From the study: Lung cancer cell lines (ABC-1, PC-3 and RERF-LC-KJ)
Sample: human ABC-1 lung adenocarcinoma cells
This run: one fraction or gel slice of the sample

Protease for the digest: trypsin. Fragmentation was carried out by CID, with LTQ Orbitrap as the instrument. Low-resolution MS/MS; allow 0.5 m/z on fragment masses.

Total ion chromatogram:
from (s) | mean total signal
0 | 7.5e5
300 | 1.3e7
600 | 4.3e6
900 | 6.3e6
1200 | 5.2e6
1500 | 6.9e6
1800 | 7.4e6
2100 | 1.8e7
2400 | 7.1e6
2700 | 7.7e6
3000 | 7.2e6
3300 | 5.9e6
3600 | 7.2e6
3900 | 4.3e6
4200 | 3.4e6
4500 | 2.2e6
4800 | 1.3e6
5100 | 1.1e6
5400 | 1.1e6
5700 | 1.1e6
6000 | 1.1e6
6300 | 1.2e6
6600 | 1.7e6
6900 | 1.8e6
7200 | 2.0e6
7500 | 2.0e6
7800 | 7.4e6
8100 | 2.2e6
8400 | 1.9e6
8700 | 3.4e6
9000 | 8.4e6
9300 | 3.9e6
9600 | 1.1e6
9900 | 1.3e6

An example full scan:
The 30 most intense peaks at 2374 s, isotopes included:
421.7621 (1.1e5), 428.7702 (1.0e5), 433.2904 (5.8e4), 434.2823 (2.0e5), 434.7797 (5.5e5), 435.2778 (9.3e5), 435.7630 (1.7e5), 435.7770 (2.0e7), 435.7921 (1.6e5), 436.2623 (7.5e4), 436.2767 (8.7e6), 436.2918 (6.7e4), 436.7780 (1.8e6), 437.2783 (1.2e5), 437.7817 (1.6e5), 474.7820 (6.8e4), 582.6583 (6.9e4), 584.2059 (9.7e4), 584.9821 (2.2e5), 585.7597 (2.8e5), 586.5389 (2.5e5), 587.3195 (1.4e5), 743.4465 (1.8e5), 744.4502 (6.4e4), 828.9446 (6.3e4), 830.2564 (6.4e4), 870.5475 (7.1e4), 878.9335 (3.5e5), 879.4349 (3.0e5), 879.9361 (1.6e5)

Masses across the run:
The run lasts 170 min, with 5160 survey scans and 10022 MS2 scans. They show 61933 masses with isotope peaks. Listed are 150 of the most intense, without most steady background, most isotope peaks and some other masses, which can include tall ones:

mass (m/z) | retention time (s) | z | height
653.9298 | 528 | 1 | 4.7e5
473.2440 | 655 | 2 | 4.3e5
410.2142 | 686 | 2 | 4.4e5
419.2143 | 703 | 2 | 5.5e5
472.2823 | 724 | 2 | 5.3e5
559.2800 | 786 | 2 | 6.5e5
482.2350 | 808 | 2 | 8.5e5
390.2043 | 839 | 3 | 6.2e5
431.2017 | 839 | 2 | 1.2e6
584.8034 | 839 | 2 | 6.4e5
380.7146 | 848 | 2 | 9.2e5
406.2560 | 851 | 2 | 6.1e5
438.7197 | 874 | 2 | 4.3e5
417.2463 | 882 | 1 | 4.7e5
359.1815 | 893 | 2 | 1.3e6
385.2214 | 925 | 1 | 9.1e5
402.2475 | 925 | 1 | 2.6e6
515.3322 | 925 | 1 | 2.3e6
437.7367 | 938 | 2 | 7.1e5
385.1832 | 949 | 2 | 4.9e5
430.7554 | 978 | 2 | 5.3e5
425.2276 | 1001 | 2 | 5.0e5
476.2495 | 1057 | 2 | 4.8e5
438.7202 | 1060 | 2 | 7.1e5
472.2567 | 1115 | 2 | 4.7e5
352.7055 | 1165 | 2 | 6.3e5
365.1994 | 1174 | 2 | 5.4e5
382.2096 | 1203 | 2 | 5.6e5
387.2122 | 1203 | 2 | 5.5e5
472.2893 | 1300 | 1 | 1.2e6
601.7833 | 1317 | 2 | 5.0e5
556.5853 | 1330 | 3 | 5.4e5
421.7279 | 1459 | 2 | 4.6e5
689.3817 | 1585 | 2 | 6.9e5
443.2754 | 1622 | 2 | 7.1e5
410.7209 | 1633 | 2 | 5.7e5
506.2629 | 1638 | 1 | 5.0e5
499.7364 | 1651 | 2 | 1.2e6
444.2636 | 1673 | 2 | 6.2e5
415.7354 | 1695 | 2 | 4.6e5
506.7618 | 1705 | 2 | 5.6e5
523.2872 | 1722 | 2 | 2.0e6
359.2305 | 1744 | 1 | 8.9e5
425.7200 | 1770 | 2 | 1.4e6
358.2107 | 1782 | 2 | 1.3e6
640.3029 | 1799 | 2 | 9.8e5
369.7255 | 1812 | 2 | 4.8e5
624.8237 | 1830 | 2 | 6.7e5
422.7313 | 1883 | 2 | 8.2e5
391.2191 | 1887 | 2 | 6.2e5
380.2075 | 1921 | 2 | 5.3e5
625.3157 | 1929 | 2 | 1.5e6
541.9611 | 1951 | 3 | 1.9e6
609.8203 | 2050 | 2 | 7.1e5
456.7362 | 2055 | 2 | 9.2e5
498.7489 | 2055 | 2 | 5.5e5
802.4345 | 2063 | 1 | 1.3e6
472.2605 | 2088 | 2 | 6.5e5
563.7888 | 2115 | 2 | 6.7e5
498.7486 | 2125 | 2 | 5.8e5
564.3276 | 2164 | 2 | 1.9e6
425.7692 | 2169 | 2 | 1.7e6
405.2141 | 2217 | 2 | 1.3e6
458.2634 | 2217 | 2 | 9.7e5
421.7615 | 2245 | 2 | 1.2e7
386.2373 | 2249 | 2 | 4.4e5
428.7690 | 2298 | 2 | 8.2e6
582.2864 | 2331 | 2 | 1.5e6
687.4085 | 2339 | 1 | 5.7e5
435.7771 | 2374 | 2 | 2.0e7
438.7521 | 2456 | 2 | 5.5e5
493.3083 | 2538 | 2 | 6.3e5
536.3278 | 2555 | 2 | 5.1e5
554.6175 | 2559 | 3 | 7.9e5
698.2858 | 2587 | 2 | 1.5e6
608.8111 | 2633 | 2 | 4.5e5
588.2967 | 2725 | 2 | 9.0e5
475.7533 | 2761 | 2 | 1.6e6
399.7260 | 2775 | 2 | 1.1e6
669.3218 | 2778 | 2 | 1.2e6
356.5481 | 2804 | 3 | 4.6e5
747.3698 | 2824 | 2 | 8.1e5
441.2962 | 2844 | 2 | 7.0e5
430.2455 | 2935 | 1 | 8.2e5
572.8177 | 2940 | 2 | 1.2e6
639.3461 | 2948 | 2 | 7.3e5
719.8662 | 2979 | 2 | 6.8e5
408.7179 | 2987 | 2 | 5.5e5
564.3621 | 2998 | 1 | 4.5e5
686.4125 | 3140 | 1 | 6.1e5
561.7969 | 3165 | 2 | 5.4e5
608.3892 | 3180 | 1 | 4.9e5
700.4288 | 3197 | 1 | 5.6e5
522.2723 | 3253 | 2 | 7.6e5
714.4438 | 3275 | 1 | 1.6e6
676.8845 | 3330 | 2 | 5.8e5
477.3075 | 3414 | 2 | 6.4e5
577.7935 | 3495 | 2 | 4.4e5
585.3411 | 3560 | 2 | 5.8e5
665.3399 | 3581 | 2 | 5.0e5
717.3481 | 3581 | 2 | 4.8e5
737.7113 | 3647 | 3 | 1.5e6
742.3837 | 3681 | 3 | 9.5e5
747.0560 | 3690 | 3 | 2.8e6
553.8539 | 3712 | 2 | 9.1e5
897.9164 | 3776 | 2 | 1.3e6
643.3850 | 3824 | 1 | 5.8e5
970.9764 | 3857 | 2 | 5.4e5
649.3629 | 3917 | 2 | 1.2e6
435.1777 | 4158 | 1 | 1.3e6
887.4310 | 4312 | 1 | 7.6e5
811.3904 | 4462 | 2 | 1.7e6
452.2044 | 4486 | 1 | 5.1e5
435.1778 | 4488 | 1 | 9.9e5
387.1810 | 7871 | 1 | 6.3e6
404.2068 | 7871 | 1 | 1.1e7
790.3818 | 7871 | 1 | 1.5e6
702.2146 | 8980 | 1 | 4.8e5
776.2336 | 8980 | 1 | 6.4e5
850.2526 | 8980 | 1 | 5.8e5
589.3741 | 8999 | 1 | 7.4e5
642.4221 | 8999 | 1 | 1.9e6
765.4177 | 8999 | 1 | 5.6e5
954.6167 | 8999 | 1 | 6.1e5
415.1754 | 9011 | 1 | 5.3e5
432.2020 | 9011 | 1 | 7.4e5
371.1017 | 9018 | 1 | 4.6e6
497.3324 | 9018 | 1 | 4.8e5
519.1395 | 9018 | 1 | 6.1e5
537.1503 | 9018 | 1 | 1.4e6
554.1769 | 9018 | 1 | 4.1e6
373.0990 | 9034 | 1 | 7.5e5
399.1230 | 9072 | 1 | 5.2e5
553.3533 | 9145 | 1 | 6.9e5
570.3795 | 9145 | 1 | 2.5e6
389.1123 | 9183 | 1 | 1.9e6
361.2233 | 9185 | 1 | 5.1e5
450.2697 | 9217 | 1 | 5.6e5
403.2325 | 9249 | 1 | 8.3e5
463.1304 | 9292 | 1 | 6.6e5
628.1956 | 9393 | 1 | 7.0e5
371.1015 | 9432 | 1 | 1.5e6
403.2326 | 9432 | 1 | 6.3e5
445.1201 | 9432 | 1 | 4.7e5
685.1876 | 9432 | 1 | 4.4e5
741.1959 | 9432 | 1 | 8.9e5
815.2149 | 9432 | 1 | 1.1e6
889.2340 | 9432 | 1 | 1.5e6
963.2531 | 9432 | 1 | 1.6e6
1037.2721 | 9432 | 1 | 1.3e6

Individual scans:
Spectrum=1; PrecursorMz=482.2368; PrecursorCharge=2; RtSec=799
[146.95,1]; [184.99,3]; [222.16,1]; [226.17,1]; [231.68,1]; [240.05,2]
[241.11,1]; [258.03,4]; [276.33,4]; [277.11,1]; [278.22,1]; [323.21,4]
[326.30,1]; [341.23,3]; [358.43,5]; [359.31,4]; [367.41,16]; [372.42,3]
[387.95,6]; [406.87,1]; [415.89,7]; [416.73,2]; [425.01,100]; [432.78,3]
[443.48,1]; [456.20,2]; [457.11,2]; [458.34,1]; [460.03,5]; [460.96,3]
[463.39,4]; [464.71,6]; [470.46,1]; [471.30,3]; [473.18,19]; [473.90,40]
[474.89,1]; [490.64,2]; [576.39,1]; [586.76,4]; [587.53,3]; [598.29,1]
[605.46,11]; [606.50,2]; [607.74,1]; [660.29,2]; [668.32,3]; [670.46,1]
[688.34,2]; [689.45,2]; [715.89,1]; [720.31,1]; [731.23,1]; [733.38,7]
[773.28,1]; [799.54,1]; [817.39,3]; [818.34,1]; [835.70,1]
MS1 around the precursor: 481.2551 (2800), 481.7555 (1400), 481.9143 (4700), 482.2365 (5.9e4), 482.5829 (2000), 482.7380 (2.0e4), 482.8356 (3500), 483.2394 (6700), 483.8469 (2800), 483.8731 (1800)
Interpretation: DDKDTIEK
P(correct): 98%
Source protein: Ras-related C3 botulinum toxin substrate 1 (RAC1, P63000) (or a close relative)
What each peak is: y7^2 at 425.01 | prec-18^2 at 473.18 | y6^2 at 367.41 | y5 at 605.46 | y6 at 733.38 | y2 at 276.33 | b7 at 817.39 | y3-17 at 372.42 | b3-18 at 341.23 | y5 iso1 at 606.50 | b7 iso1 at 818.34

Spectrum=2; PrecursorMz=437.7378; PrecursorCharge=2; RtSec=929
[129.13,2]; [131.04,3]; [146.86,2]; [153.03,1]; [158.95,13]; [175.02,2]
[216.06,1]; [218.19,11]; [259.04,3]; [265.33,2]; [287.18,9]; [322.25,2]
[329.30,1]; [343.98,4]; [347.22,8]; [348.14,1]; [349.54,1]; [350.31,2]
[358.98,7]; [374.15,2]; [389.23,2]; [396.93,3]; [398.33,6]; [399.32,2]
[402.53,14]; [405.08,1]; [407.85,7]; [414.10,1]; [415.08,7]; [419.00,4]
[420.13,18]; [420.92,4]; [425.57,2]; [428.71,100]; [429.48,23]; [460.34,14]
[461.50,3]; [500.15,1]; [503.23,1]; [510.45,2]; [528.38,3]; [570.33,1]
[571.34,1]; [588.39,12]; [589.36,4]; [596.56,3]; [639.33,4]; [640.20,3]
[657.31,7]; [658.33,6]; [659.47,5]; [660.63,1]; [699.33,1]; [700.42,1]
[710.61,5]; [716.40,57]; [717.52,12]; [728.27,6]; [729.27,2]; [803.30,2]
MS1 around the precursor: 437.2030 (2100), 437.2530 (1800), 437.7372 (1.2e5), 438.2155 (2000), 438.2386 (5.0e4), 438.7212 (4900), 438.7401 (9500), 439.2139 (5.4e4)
Interpretation: ASGAQLEAK
P(correct): 99%
Source protein: Voltage-gated monoatomic cation channel TMEM109 (TMEM109, Q9BVC6)
What each peak is: prec-18^2 at 428.71 | y7 at 716.40 | y4 at 460.34 | y8^2 at 402.53 | b2 at 158.95 | y7 iso1 at 717.52 | y5 at 588.39 | y2 at 218.19 | b4 at 287.18 | y3 at 347.22 | b5 at 415.08 | b7 at 657.31 | b8 at 728.27 | b7-18 at 639.33 | y5 iso1 at 589.36 | a2 at 131.04 | b6 at 528.38 | y4 iso1 at 461.50 | b8 iso1 at 729.27

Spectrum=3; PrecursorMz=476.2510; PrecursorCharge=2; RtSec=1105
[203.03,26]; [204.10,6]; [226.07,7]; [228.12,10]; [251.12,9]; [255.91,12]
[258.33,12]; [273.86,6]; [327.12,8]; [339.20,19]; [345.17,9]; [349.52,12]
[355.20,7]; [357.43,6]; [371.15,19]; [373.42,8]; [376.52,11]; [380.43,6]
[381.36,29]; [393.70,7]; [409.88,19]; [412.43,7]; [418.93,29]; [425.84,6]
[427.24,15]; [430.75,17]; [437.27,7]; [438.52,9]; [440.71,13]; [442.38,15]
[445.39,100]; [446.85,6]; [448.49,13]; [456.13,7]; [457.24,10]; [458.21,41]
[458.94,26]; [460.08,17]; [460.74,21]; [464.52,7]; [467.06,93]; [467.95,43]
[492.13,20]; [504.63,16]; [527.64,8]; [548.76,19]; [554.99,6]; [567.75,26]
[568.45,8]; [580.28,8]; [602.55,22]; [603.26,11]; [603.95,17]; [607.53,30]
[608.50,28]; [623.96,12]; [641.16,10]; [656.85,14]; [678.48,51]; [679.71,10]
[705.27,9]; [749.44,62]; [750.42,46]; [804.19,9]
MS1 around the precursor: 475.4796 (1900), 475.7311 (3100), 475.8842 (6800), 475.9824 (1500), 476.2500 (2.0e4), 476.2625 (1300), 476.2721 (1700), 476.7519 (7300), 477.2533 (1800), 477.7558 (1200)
Interpretation: TTAAFQQGK
P(correct): 99%
Source protein: U1 small nuclear ribonucleoprotein C (SNRPC, P09234)
What each peak is: prec-18^2 at 467.06 | y7 at 749.44 | y6 at 678.48 | y5 at 607.53 | b2 at 203.03 | b5 at 492.13 | b6-17 at 603.26 | b4 at 345.17 | b4-18 at 327.12 | y8^2 at 425.84

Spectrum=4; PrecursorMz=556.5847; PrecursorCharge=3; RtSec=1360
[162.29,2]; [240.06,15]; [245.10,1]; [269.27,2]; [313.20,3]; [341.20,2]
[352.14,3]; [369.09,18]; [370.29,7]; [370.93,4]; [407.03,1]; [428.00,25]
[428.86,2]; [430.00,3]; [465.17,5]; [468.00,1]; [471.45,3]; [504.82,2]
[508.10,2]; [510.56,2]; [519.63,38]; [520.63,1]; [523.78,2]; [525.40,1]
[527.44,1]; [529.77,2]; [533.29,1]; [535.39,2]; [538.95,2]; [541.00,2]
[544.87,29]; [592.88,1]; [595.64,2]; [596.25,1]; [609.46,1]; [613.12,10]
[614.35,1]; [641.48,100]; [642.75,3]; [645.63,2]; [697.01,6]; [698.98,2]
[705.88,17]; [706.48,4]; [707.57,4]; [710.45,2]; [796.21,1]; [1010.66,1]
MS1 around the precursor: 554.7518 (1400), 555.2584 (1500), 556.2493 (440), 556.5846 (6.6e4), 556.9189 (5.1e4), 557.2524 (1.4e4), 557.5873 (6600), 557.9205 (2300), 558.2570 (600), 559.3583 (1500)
Interpretation: EQEPM[Oxidation]PTVDSHEPR
P(correct): 99%
Source protein: Jupiter microtubule associated homolog 2 (JPT2, Q9H910)
What each peak is: y11^2 at 641.48 | y9^2 at 519.63 | y11^3 at 428.00 | b3-18 at 369.09 | y12^2 at 705.88 | b2-18 at 240.06 | b5-18 at 613.12 | y12-18^2 at 697.01 | y6^2 at 370.93 | y5^2 at 313.20 | b12^2 at 698.98

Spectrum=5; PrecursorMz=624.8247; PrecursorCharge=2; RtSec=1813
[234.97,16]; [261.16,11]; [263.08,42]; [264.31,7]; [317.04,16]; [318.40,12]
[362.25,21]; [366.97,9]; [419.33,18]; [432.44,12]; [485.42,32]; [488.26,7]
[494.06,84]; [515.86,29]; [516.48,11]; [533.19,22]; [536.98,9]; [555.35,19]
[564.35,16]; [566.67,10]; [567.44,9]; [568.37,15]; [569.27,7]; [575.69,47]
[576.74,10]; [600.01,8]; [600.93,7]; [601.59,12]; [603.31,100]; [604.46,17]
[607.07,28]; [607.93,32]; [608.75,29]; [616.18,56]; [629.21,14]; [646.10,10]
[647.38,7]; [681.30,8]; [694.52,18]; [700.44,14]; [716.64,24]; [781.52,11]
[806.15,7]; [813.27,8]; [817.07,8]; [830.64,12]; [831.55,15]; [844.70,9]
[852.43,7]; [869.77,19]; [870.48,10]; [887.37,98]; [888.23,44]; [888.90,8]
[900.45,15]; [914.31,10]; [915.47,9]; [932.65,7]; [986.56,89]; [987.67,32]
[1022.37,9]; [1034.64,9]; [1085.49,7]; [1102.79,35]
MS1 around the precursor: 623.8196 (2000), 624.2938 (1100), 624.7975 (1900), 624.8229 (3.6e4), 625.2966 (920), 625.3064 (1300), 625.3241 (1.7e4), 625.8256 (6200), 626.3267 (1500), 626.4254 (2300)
Interpretation: VYVGNLGNNGNK
P(correct): 99%
Source protein: Serine/arginine-rich splicing factor 3 (SRSF3, P84103)
What each peak is: y6 at 603.31 | y9 at 887.37 | y10 at 986.56 | y10^2 at 494.06 | prec-18^2 at 616.18 | y11^2 at 575.69 | y9 iso1 at 888.23 | b2 at 263.08 | b11 at 1102.79 | y10 iso1 at 987.67 | y7 at 716.64 | b5 at 533.19 | b3 at 362.25 | b4 at 419.33 | y6 iso1 at 604.46 | y8 at 830.64 | y3 at 318.40 | y4 at 432.44 | y2 at 261.16 | b5-17 at 516.48 | y9-17 at 870.48 | y8-17 at 813.27 | b11-17 at 1085.49

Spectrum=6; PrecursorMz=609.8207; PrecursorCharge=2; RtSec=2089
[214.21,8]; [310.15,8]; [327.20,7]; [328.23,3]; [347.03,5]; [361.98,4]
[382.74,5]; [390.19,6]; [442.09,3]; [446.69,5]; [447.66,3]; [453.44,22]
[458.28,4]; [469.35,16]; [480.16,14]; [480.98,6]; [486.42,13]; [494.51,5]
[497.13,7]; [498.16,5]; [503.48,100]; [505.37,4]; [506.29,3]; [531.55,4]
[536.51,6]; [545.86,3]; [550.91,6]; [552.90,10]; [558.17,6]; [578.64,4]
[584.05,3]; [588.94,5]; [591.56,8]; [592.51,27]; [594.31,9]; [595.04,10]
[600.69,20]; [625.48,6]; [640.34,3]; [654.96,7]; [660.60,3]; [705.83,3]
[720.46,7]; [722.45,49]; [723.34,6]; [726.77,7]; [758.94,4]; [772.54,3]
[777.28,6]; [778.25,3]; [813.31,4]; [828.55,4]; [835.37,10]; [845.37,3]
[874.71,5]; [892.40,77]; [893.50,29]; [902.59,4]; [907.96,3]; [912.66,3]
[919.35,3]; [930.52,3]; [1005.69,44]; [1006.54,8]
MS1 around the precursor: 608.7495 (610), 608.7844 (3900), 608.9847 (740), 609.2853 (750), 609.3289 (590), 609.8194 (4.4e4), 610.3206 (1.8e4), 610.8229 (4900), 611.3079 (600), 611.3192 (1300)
Interpretation: NVIGLQM[Oxidation]GTNR
P(correct): 99%
Source protein: Transgelin-2 (TAGLN2, P37802)
What each peak is: y9^2 at 503.48 | y8 at 892.40 | y6 at 722.45 | y9 at 1005.69 | y8 iso1 at 893.50 | prec-18^2 at 600.69 | a5 at 469.35 | b5-17 at 480.16 | y7 at 835.37 | y10^2 at 552.90 | y5 at 594.31 | b2 at 214.21 | b3-17 at 310.15 | y9 iso1 at 1006.54 | b3 at 327.20 | y3 at 390.19 | b6 at 625.48 | y6 iso1 at 723.34 | b9 at 930.52 | b7 at 772.54

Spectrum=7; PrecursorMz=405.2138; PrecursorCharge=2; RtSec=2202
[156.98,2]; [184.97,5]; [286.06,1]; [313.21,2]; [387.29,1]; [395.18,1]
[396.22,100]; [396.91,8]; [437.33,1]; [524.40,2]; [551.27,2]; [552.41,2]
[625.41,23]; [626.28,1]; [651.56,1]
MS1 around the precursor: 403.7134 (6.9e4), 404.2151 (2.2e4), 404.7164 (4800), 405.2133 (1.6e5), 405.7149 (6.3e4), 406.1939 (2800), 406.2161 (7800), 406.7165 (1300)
Interpretation: ALTDSFR
P(correct): 85%
Not ruled out: none of these [15%]
Source protein: Sorcin (SRI, P30626)
What each peak is: prec-18^2 at 396.22 | y5 at 625.41 | b2 at 184.97 | y4 at 524.40 | y5 iso1 at 626.28

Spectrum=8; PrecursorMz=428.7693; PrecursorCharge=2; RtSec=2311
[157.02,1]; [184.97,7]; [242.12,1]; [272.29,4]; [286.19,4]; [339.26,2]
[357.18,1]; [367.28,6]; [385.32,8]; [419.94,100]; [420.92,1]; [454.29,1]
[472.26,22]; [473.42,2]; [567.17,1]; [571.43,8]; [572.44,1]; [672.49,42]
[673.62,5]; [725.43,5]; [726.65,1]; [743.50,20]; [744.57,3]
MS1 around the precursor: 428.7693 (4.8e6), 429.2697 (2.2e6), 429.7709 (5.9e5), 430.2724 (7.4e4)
Interpretation: VTIASLPR
P(correct): 70%
Not ruled out: none of these [30%]
Source protein: Inositol 1,4,5-triphosphate receptor associated 2 (IRAG2, Q12912), if the peptide is right
What each peak is: prec-18^2 at 419.94 | y4 or b5 at 472.26 | a3 at 286.19 | y2 at 272.29

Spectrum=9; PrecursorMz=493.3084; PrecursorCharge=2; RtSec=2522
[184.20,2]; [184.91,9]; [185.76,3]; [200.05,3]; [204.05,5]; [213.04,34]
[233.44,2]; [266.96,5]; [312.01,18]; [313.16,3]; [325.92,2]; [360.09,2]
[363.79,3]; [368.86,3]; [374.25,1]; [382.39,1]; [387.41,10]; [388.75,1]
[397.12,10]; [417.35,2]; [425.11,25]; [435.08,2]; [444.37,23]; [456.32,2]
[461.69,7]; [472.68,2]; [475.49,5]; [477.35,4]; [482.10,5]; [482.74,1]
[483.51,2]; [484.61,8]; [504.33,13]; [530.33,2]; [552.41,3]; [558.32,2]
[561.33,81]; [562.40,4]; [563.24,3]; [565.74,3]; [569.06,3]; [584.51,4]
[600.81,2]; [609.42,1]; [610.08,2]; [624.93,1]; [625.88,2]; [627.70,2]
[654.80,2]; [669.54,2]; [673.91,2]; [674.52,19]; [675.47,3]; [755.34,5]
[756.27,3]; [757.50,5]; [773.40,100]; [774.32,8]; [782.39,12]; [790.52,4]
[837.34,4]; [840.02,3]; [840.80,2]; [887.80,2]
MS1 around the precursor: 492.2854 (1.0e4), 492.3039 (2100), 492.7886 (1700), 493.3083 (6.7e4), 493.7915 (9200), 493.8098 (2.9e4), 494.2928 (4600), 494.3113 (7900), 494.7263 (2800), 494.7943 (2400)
Interpretation: LVVLGSGGVGK
P(correct): 99%
Source protein: Ras-related protein Rap-1b (RAP1B, P61224) (or a close relative)
What each peak is: y9 at 773.40 | y7 at 561.33 | b2 at 213.04 | b4 at 425.11 | y8 at 674.52 | b3 at 312.01 | y6 at 504.33 | b9 at 782.39 | y9^2 at 387.41 | a4 at 397.12 | a2 at 184.91 | y9 iso1 at 774.32 | y2 at 204.05 | y9-18 at 755.34 | y7 iso1 at 562.40 | y8 iso1 at 675.47

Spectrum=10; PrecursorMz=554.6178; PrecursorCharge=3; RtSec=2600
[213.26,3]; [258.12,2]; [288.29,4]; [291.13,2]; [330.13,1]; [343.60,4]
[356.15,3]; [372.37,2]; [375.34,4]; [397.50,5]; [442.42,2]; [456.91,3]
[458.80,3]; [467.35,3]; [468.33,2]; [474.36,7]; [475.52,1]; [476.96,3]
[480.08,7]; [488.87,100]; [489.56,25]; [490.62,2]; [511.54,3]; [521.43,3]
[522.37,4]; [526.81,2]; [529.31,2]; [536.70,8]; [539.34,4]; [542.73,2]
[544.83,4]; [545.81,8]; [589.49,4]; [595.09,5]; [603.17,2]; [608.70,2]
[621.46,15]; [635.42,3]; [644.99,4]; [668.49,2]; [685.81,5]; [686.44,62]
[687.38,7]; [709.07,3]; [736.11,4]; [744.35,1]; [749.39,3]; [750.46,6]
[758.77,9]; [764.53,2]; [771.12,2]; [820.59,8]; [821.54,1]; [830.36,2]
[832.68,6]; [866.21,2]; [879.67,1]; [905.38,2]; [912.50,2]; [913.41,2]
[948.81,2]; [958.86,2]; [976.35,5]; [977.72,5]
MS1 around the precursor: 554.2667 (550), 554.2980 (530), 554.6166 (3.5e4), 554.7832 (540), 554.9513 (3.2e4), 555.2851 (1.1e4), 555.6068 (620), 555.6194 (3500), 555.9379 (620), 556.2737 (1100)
Interpretation: KVEEAEPEEFVVEK
P(correct): 99%
Source protein: Chromobox protein homolog 3 (CBX3, Q13185)
What each peak is: y8^2 at 488.87 | b6 at 686.44 | y5 at 621.46 | b13^2 or y13-18^2 at 758.77 | y4 at 474.36 | b6 iso1 at 687.38 | y6 at 750.46 | b5-18 at 539.34 | y3 at 375.34 | b8^2 at 456.91 | b9^2 at 521.43 | b8 at 912.50 | y4 iso1 at 475.52

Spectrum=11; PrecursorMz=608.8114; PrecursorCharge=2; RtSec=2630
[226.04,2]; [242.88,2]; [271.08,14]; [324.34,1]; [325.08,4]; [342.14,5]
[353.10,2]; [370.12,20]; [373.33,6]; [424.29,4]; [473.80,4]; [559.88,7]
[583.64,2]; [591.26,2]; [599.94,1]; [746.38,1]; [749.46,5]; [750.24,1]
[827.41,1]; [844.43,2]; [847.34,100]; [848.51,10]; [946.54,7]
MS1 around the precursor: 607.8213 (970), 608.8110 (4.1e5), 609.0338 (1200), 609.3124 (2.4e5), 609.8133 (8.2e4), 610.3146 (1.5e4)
Interpretation: GNVVPS[Phospho]PLPTR
P(correct): 98%
Source protein: Calcium-regulated heat-stable protein 1 (CARHSP1, Q9Y2V2)
What each peak is: y7 at 847.34 | b4 at 370.12 | b3 at 271.08 | y8 at 946.54 | y3 at 373.33 | a4 at 342.14 | y7-98 at 749.46 | y7^2 at 424.29 | y8^2 at 473.80 | b8 at 844.43 | b8-98 at 746.38 | b8-17 at 827.41

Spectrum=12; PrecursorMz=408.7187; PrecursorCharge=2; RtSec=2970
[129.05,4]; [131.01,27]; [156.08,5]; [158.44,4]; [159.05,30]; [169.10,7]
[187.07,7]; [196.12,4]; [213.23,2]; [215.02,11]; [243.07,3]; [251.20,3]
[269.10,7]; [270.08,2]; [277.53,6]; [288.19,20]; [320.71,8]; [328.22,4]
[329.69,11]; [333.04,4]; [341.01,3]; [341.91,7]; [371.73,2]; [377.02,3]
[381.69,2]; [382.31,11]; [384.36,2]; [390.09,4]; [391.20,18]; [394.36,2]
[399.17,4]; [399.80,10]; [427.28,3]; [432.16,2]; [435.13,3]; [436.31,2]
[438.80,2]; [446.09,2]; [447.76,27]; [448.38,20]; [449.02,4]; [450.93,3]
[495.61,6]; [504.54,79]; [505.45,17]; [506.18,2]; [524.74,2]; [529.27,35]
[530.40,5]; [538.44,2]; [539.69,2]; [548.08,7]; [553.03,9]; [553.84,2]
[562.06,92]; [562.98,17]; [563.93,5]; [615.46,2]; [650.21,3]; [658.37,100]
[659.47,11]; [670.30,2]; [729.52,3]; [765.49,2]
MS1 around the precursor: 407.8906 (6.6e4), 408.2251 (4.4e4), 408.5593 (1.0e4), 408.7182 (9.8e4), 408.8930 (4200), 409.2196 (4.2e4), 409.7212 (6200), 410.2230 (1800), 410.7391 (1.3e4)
Interpretation: SAEFLLH
P(correct): 99%
Source protein: Large ribosomal subunit protein uL22 (RPL17, P18621)
What each peak is: y5 at 658.37 | y4 at 529.27 | b2 at 159.05 | a2 at 131.01 | b3 at 288.19 | y5^2 at 329.69 | y3 at 382.31 | y5 iso1 at 659.47 | prec-18^2 at 399.80 | y5-18^2 at 320.71 | y2 at 269.10 | y4 iso1 at 530.40 | y1 at 156.08 | b4 at 435.13 | y2-18 at 251.20

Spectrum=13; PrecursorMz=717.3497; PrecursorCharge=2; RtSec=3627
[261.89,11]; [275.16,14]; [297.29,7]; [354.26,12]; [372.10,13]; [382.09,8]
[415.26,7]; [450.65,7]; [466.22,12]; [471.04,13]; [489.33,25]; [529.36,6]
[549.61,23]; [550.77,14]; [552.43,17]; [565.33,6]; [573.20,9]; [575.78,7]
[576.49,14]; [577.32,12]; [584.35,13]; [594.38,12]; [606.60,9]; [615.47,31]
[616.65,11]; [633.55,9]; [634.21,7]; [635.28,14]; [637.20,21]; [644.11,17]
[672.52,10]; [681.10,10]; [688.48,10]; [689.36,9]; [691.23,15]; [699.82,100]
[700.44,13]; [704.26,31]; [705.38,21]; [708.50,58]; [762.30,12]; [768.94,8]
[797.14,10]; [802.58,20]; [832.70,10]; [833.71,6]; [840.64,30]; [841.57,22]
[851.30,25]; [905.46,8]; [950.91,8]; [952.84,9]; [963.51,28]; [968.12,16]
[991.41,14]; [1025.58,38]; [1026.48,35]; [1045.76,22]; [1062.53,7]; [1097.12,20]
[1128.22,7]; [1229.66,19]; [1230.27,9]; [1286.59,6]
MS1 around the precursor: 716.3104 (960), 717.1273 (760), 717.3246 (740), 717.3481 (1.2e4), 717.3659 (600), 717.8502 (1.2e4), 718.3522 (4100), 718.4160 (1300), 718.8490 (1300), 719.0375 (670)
Interpretation: GFGFGQGAGALVHSE
P(correct): 99%
Source protein: Cysteine and glycine-rich protein 1 (CSRP1, P21291)
What each peak is: prec-18^2 at 708.50 | y11 at 1025.58 | y13^2 at 615.47 | b11 at 963.51 | y13 at 1229.66 | b14^2 at 644.11 | y5 at 584.35 | y3 at 372.10 | b5 at 466.22 | y3-18 at 354.26 | b9-17 at 762.30 | b6 at 594.38 | b7-17 at 634.21 | b12 at 1062.53 | b14 at 1286.59

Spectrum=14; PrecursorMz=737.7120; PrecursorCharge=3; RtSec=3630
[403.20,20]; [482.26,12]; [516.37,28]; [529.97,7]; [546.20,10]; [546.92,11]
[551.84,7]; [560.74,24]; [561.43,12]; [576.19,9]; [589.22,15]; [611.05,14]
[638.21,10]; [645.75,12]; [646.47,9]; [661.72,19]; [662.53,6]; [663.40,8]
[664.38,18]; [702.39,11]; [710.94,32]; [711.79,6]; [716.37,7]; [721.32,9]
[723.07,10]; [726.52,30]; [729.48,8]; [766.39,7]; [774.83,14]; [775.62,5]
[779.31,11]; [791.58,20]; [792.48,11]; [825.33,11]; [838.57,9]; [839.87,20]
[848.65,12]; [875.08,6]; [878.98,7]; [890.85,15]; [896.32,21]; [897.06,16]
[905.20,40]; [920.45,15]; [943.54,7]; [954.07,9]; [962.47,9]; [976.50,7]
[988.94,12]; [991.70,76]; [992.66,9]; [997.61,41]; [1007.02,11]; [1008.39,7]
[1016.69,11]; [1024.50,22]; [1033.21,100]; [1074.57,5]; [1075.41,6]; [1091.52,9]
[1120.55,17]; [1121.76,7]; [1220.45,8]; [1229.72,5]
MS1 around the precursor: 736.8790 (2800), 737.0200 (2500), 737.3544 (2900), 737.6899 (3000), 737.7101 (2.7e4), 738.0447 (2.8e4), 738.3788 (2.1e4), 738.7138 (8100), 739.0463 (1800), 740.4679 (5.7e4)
Interpretation: LGEHNIDVLEGNEQFINAAK
P(correct): 99%
Source protein: Trypsin (P00761, Sus scrofa), a common contaminant
What each peak is: b19^2 at 1033.21 | b9 at 991.70 | b18^2 at 997.61 | b16^2 at 905.20 | b13^2 at 710.94 | y5 at 516.37 | b10^2 at 560.74 | y7 at 791.58 | y4 at 403.20 | b6 at 664.38 | b10 at 1120.55 | b11^2 at 589.22 | y8 at 920.45 | b14^2 or y14^2 at 774.83 | y11^2 at 611.05 | b15^2 at 848.65 | b7 at 779.31 | y7 iso1 at 792.48 | y10^2 at 546.20 | b9 iso1 at 992.66 | y10 at 1091.52 | y6 at 663.40 | y11 at 1220.45 | b10-18^2 at 551.84 | y16-18^2 at 878.98 | y10-17 at 1074.57

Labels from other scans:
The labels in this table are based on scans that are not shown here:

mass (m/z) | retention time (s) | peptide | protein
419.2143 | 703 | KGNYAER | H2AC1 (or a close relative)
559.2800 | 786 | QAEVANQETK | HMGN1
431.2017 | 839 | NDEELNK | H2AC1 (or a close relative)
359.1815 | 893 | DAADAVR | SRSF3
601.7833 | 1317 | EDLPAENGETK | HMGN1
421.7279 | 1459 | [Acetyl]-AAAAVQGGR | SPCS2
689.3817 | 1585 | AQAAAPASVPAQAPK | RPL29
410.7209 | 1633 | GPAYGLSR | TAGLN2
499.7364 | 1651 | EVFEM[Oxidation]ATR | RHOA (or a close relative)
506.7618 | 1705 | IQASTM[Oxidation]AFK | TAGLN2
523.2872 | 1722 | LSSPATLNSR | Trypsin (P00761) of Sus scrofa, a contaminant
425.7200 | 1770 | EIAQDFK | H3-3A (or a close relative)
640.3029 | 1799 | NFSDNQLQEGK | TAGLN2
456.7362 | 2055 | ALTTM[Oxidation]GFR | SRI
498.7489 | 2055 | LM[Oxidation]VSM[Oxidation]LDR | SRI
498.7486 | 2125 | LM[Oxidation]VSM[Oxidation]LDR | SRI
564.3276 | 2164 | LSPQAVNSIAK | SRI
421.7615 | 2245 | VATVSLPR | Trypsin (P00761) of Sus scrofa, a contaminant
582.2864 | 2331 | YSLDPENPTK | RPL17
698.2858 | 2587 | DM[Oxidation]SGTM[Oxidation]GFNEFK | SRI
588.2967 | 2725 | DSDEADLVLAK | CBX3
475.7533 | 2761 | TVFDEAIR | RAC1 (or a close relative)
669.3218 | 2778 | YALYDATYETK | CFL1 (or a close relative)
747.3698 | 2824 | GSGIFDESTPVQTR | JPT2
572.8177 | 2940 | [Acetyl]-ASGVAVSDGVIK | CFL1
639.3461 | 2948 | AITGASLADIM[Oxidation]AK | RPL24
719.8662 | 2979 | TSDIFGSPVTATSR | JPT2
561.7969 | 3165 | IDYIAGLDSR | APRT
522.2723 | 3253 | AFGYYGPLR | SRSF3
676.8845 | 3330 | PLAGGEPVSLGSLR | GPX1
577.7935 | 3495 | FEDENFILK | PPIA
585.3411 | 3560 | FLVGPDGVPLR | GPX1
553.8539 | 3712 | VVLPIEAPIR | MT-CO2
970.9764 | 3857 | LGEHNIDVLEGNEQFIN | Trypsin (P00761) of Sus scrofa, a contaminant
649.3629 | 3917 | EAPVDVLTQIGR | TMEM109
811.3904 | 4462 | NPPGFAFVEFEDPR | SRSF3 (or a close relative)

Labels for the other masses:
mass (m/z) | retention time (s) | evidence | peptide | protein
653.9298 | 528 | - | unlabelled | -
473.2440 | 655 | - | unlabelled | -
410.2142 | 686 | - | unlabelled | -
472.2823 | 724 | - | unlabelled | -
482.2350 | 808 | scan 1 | DDKDTIEK | RAC1 (or a close relative)
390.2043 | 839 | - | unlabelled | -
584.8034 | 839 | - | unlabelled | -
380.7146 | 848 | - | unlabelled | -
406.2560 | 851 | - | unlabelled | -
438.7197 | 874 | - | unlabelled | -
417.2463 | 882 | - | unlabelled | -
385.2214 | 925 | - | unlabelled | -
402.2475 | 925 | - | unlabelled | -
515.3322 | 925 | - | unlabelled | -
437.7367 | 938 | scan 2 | ASGAQLEAK | TMEM109
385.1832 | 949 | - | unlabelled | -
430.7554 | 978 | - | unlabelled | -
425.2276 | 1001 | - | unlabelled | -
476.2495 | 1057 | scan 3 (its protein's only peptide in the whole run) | TTAAFQQGK | SNRPC (rests on one peptide)
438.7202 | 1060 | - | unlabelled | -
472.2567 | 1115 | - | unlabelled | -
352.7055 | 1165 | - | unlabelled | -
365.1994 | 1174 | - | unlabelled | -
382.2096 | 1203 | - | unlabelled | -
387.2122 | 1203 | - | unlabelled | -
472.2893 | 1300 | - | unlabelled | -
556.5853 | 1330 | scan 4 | EQEPM[Oxidation]PTVDSHEPR | JPT2
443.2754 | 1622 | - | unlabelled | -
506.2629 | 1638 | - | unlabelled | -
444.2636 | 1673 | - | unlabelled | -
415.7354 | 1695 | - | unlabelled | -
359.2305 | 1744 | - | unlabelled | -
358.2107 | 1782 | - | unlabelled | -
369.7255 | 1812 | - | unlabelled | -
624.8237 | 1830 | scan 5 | VYVGNLGNNGNK | SRSF3
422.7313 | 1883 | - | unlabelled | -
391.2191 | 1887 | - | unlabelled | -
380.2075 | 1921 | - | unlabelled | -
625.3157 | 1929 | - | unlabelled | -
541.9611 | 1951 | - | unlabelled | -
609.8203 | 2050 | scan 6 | NVIGLQM[Oxidation]GTNR | TAGLN2
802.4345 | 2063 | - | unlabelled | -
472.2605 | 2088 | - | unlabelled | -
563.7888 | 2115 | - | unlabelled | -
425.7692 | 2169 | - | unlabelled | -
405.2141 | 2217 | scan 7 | ALTDSFR | SRI
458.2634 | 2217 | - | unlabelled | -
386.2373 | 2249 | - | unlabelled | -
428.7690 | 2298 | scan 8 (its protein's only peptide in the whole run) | VTIASLPR (uncertain) | IRAG2, if the peptide is right (rests on one peptide)
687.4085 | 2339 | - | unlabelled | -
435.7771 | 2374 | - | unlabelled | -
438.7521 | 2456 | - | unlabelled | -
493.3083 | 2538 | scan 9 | LVVLGSGGVGK | RAP1B (or a close relative)
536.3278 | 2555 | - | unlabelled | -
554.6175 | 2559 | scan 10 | KVEEAEPEEFVVEK | CBX3
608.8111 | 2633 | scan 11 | GNVVPS[Phospho]PLPTR | CARHSP1
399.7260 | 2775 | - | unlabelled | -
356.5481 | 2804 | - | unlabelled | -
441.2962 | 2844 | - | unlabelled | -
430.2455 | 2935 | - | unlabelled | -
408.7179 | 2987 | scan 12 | SAEFLLH | RPL17
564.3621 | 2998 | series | likely an ethoxylated polymer, in a series 44.026 Da apart in neutral mass | -
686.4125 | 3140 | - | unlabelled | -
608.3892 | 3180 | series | likely an ethoxylated polymer, in a series 44.026 Da apart in neutral mass | -
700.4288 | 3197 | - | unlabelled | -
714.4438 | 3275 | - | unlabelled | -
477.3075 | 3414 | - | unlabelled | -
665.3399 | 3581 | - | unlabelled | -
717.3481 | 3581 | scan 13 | GFGFGQGAGALVHSE | CSRP1
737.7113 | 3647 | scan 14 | LGEHNIDVLEGNEQFINAAK | Trypsin (P00761) of Sus scrofa, a contaminant
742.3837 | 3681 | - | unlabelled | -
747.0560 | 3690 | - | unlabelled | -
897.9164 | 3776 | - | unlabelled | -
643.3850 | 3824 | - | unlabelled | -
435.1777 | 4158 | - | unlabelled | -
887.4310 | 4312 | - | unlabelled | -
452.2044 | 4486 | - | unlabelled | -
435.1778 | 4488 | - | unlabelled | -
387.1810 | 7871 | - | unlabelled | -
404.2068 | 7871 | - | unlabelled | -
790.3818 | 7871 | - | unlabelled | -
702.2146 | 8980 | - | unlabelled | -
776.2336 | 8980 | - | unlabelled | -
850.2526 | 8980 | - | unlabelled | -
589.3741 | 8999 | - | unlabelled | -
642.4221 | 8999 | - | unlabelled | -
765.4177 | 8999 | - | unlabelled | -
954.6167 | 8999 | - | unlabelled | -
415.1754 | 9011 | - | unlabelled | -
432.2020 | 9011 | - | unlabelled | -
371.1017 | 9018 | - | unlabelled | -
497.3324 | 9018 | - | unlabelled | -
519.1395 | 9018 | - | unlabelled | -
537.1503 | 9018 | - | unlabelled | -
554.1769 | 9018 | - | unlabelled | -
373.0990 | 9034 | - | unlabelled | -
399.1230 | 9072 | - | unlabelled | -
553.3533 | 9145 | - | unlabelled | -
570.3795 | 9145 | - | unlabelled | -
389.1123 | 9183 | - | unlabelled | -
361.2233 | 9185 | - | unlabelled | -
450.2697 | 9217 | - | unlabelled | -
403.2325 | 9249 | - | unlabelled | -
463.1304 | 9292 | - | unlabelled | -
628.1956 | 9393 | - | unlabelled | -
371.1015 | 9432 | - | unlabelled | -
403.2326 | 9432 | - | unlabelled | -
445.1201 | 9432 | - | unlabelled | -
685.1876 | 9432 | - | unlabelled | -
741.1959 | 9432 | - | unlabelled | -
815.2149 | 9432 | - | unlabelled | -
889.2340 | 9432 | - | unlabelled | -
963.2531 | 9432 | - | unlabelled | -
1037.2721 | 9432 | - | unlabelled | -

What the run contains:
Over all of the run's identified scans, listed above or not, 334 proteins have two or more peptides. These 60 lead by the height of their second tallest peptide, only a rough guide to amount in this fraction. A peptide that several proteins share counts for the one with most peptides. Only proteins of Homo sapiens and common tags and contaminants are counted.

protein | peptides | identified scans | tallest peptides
Trypsin (P00761, Sus scrofa), a common contaminant | 6 | 71 | 1.2e7 2.0e6 1.5e6
Sorcin (SRI, P30626) | 8 | 29 | 1.9e6 1.8e6 1.5e6
Large ribosomal subunit protein uL22 (RPL17, P18621) | 8 | 21 | 1.7e6 1.5e6 5.5e5
Histone H3.3 (H3-3A, P84243) (or a close relative) | 4 | 7 | 1.7e6 1.4e6 2.5e5
Serine/arginine-rich splicing factor 3 (SRSF3, P84103) | 7 | 20 | 1.7e6 1.3e6 8.8e5
Cofilin-1 (CFL1, P23528) | 7 | 17 | 1.2e6 1.2e6 3.3e5
Histone H2A type 1-A (H2AC1, Q96QV6) (or a close relative) | 6 | 15 | 2.9e6 1.2e6 5.5e5
Ras-related C3 botulinum toxin substrate 1 (RAC1, P63000) | 7 | 10 | 1.6e6 8.5e5 5.3e5
Chromobox protein homolog 3 (CBX3, Q13185) | 9 | 21 | 9.0e5 7.9e5 6.0e5
Transgelin-2 (TAGLN2, P37802) | 11 | 23 | 9.8e5 7.1e5 5.7e5
Voltage-gated monoatomic cation channel TMEM109 (TMEM109, Q9BVC6) | 5 | 11 | 1.2e6 7.1e5 3.4e5
Jupiter microtubule associated homolog 2 (JPT2, Q9H910) | 10 | 21 | 8.1e5 6.8e5 5.4e5
Non-histone chromosomal protein HMG-14 (HMGN1, P05114) | 4 | 11 | 7.0e5 6.5e5 5.0e5
Ubiquitin-ribosomal protein eL40 fusion protein (UBA52, P62987) (or a close relative) | 4 | 8 | 1.4e6 6.1e5 1.7e5
Glutathione peroxidase 1 (GPX1, P07203) | 7 | 14 | 5.8e5 5.8e5 5.5e5
Ras-related protein Rap-1b (RAP1B, P61224) (or a close relative) | 8 | 12 | 6.3e5 4.5e5 1.5e5
Cysteine and glycine-rich protein 1 (CSRP1, P21291) | 5 | 8 | 4.8e5 4.2e5 3.1e5
ADP-ribosylation factor 4 (ARF4, P18085) | 5 | 10 | 5.8e5 4.0e5 3.3e5
ADP-ribosylation factor 1 (ARF1, P84077) (or a close relative) | 4 | 9 | 3.9e5 3.8e5 1.8e5
Large ribosomal subunit protein eL24 (RPL24, P83731) | 4 | 8 | 7.3e5 3.7e5 9.9e4
Transforming protein RhoA (RHOA, P61586) | 7 | 12 | 1.2e6 3.6e5 2.8e5
NADH dehydrogenase [ubiquinone] 1 beta subcomplex subunit 10 (NDUFB10, O96000) | 6 | 11 | 5.0e5 3.6e5 3.3e5
Phosphatidylethanolamine-binding protein 1 (PEBP1, P30086) | 5 | 8 | 4.2e5 3.5e5 2.7e5
RNA-binding protein 8A (RBM8A, Q9Y5S9) | 8 | 10 | 3.2e5 3.0e5 1.9e5
Cytochrome c oxidase subunit 2 (MT-CO2, P00403) | 6 | 10 | 9.1e5 3.0e5 2.9e5
Transmembrane emp24 domain-containing protein 10 (TMED10, P49755) | 8 | 12 | 3.1e5 2.9e5 1.5e5
Transmembrane emp24 domain-containing protein 2 (TMED2, Q15363) | 6 | 10 | 3.3e5 2.9e5 1.8e5
Peptidyl-prolyl cis-trans isomerase B (PPIB, P23284) | 8 | 9 | 2.8e5 2.7e5 1.6e5
H/ACA ribonucleoprotein complex subunit 2 (NHP2, Q9NX24) | 3 | 4 | 3.1e5 2.7e5 1.5e5
Lactoylglutathione lyase (GLO1, Q04760) | 5 | 5 | 3.8e5 2.6e5 2.6e5
Adenine phosphoribosyltransferase (APRT, P07741) | 3 | 5 | 5.4e5 2.6e5 0
Deoxyuridine 5'-triphosphate nucleotidohydrolase, mitochondrial (DUT, P33316) | 9 | 16 | 2.8e5 2.3e5 1.4e5
Telomerase RNA component interacting RNase (TRIR, Q9BQ61) | 7 | 9 | 2.6e5 2.3e5 2.2e5
Gamma-glutamylcyclotransferase (GGCT, O75223) | 5 | 6 | 3.3e5 2.2e5 2.0e5
5-hydroxymethyl-dUMP N-hydrolase (DNPH1, O43598) | 4 | 6 | 2.6e5 2.2e5 7.9e4
Histone H2B type 1-D (H2BC5, P58876) (or a close relative) | 5 | 5 | 2.6e5 2.2e5 1.3e5
Large ribosomal subunit protein uL11m (MRPL11, Q9Y3B7) | 7 | 9 | 2.5e5 2.1e5 2.0e5
BH3-interacting domain death agonist (BID, P55957) | 5 | 8 | 2.6e5 2.1e5 1.9e5
Immortalization up-regulated protein (IMUP, Q9GZP8) | 3 | 5 | 2.6e5 2.1e5 1.6e5
Membrane-associated progesterone receptor component 2 (PGRMC2, O15173) | 8 | 10 | 2.2e5 2.0e5 2.9e4
dCTP pyrophosphatase 1 (DCTPP1, Q9H773) | 8 | 9 | 2.1e5 2.0e5 1.6e5
Cytochrome b5 type B (CYB5B, O43169) | 3 | 7 | 3.1e5 2.0e5 1.6e5
Anterior gradient protein 2 homolog (AGR2, O95994) | 4 | 6 | 2.4e5 2.0e5 1.4e5
Calcium-regulated heat-stable protein 1 (CARHSP1, Q9Y2V2) | 4 | 6 | 4.5e5 2.0e5 7.5e4
ADP-ribosylation factor-like protein 8B (ARL8B, Q9NVJ2) | 5 | 5 | 3.4e5 2.0e5 6.2e4
Protein LZIC (LZIC, Q8WZA0) | 8 | 9 | 2.1e5 1.9e5 1.3e5
Large ribosomal subunit protein uL5 (RPL11, P62913) | 2 | 3 | 2.9e5 1.9e5
Glyceraldehyde-3-phosphate dehydrogenase (GAPDH, P04406) | 7 | 10 | 2.4e5 1.8e5 6.4e4
Elongation factor 1-alpha 1 (EEF1A1, P68104) (or a close relative) | 5 | 9 | 2.7e5 1.8e5 2.3e4
Actin, cytoplasmic 1 (ACTB, P60709) (or a close relative) | 7 | 7 | 2.1e5 1.8e5 1.3e5
Peroxiredoxin-1 (PRDX1, Q06830) | 10 | 11 | 2.4e5 1.7e5 1.0e5
Large ribosomal subunit protein bL12m (MRPL12, P52815) | 5 | 5 | 1.8e5 1.7e5 1.4e5
Endoplasmic reticulum membrane protein complex subunit 7 (EMC7, Q9NPA0) | 5 | 5 | 1.8e5 1.7e5 5.8e4
Protein PAXX (PAXX, Q9BUH6) | 4 | 5 | 2.2e5 1.7e5 1.6e5
Vacuolar protein sorting-associated protein 29 (VPS29, Q9UBQ0) | 4 | 4 | 1.8e5 1.7e5 1.1e5
Parkinson disease protein 7 (PARK7, Q99497) | 3 | 4 | 1.7e5 1.7e5 1.9e4
Keratin, type II cytoskeletal 8 (KRT8, P05787) | 13 | 13 | 1.7e5 1.6e5 1.5e5
Calreticulin (CALR, P27797) | 9 | 10 | 1.8e5 1.6e5 4.0e4
Signal peptidase complex subunit 2 (SPCS2, Q15005) | 7 | 8 | 4.6e5 1.6e5 1.5e5
Small ribosomal subunit protein uS17 (RPS11, P62280) | 3 | 3 | 2.0e5 1.6e5 8.0e4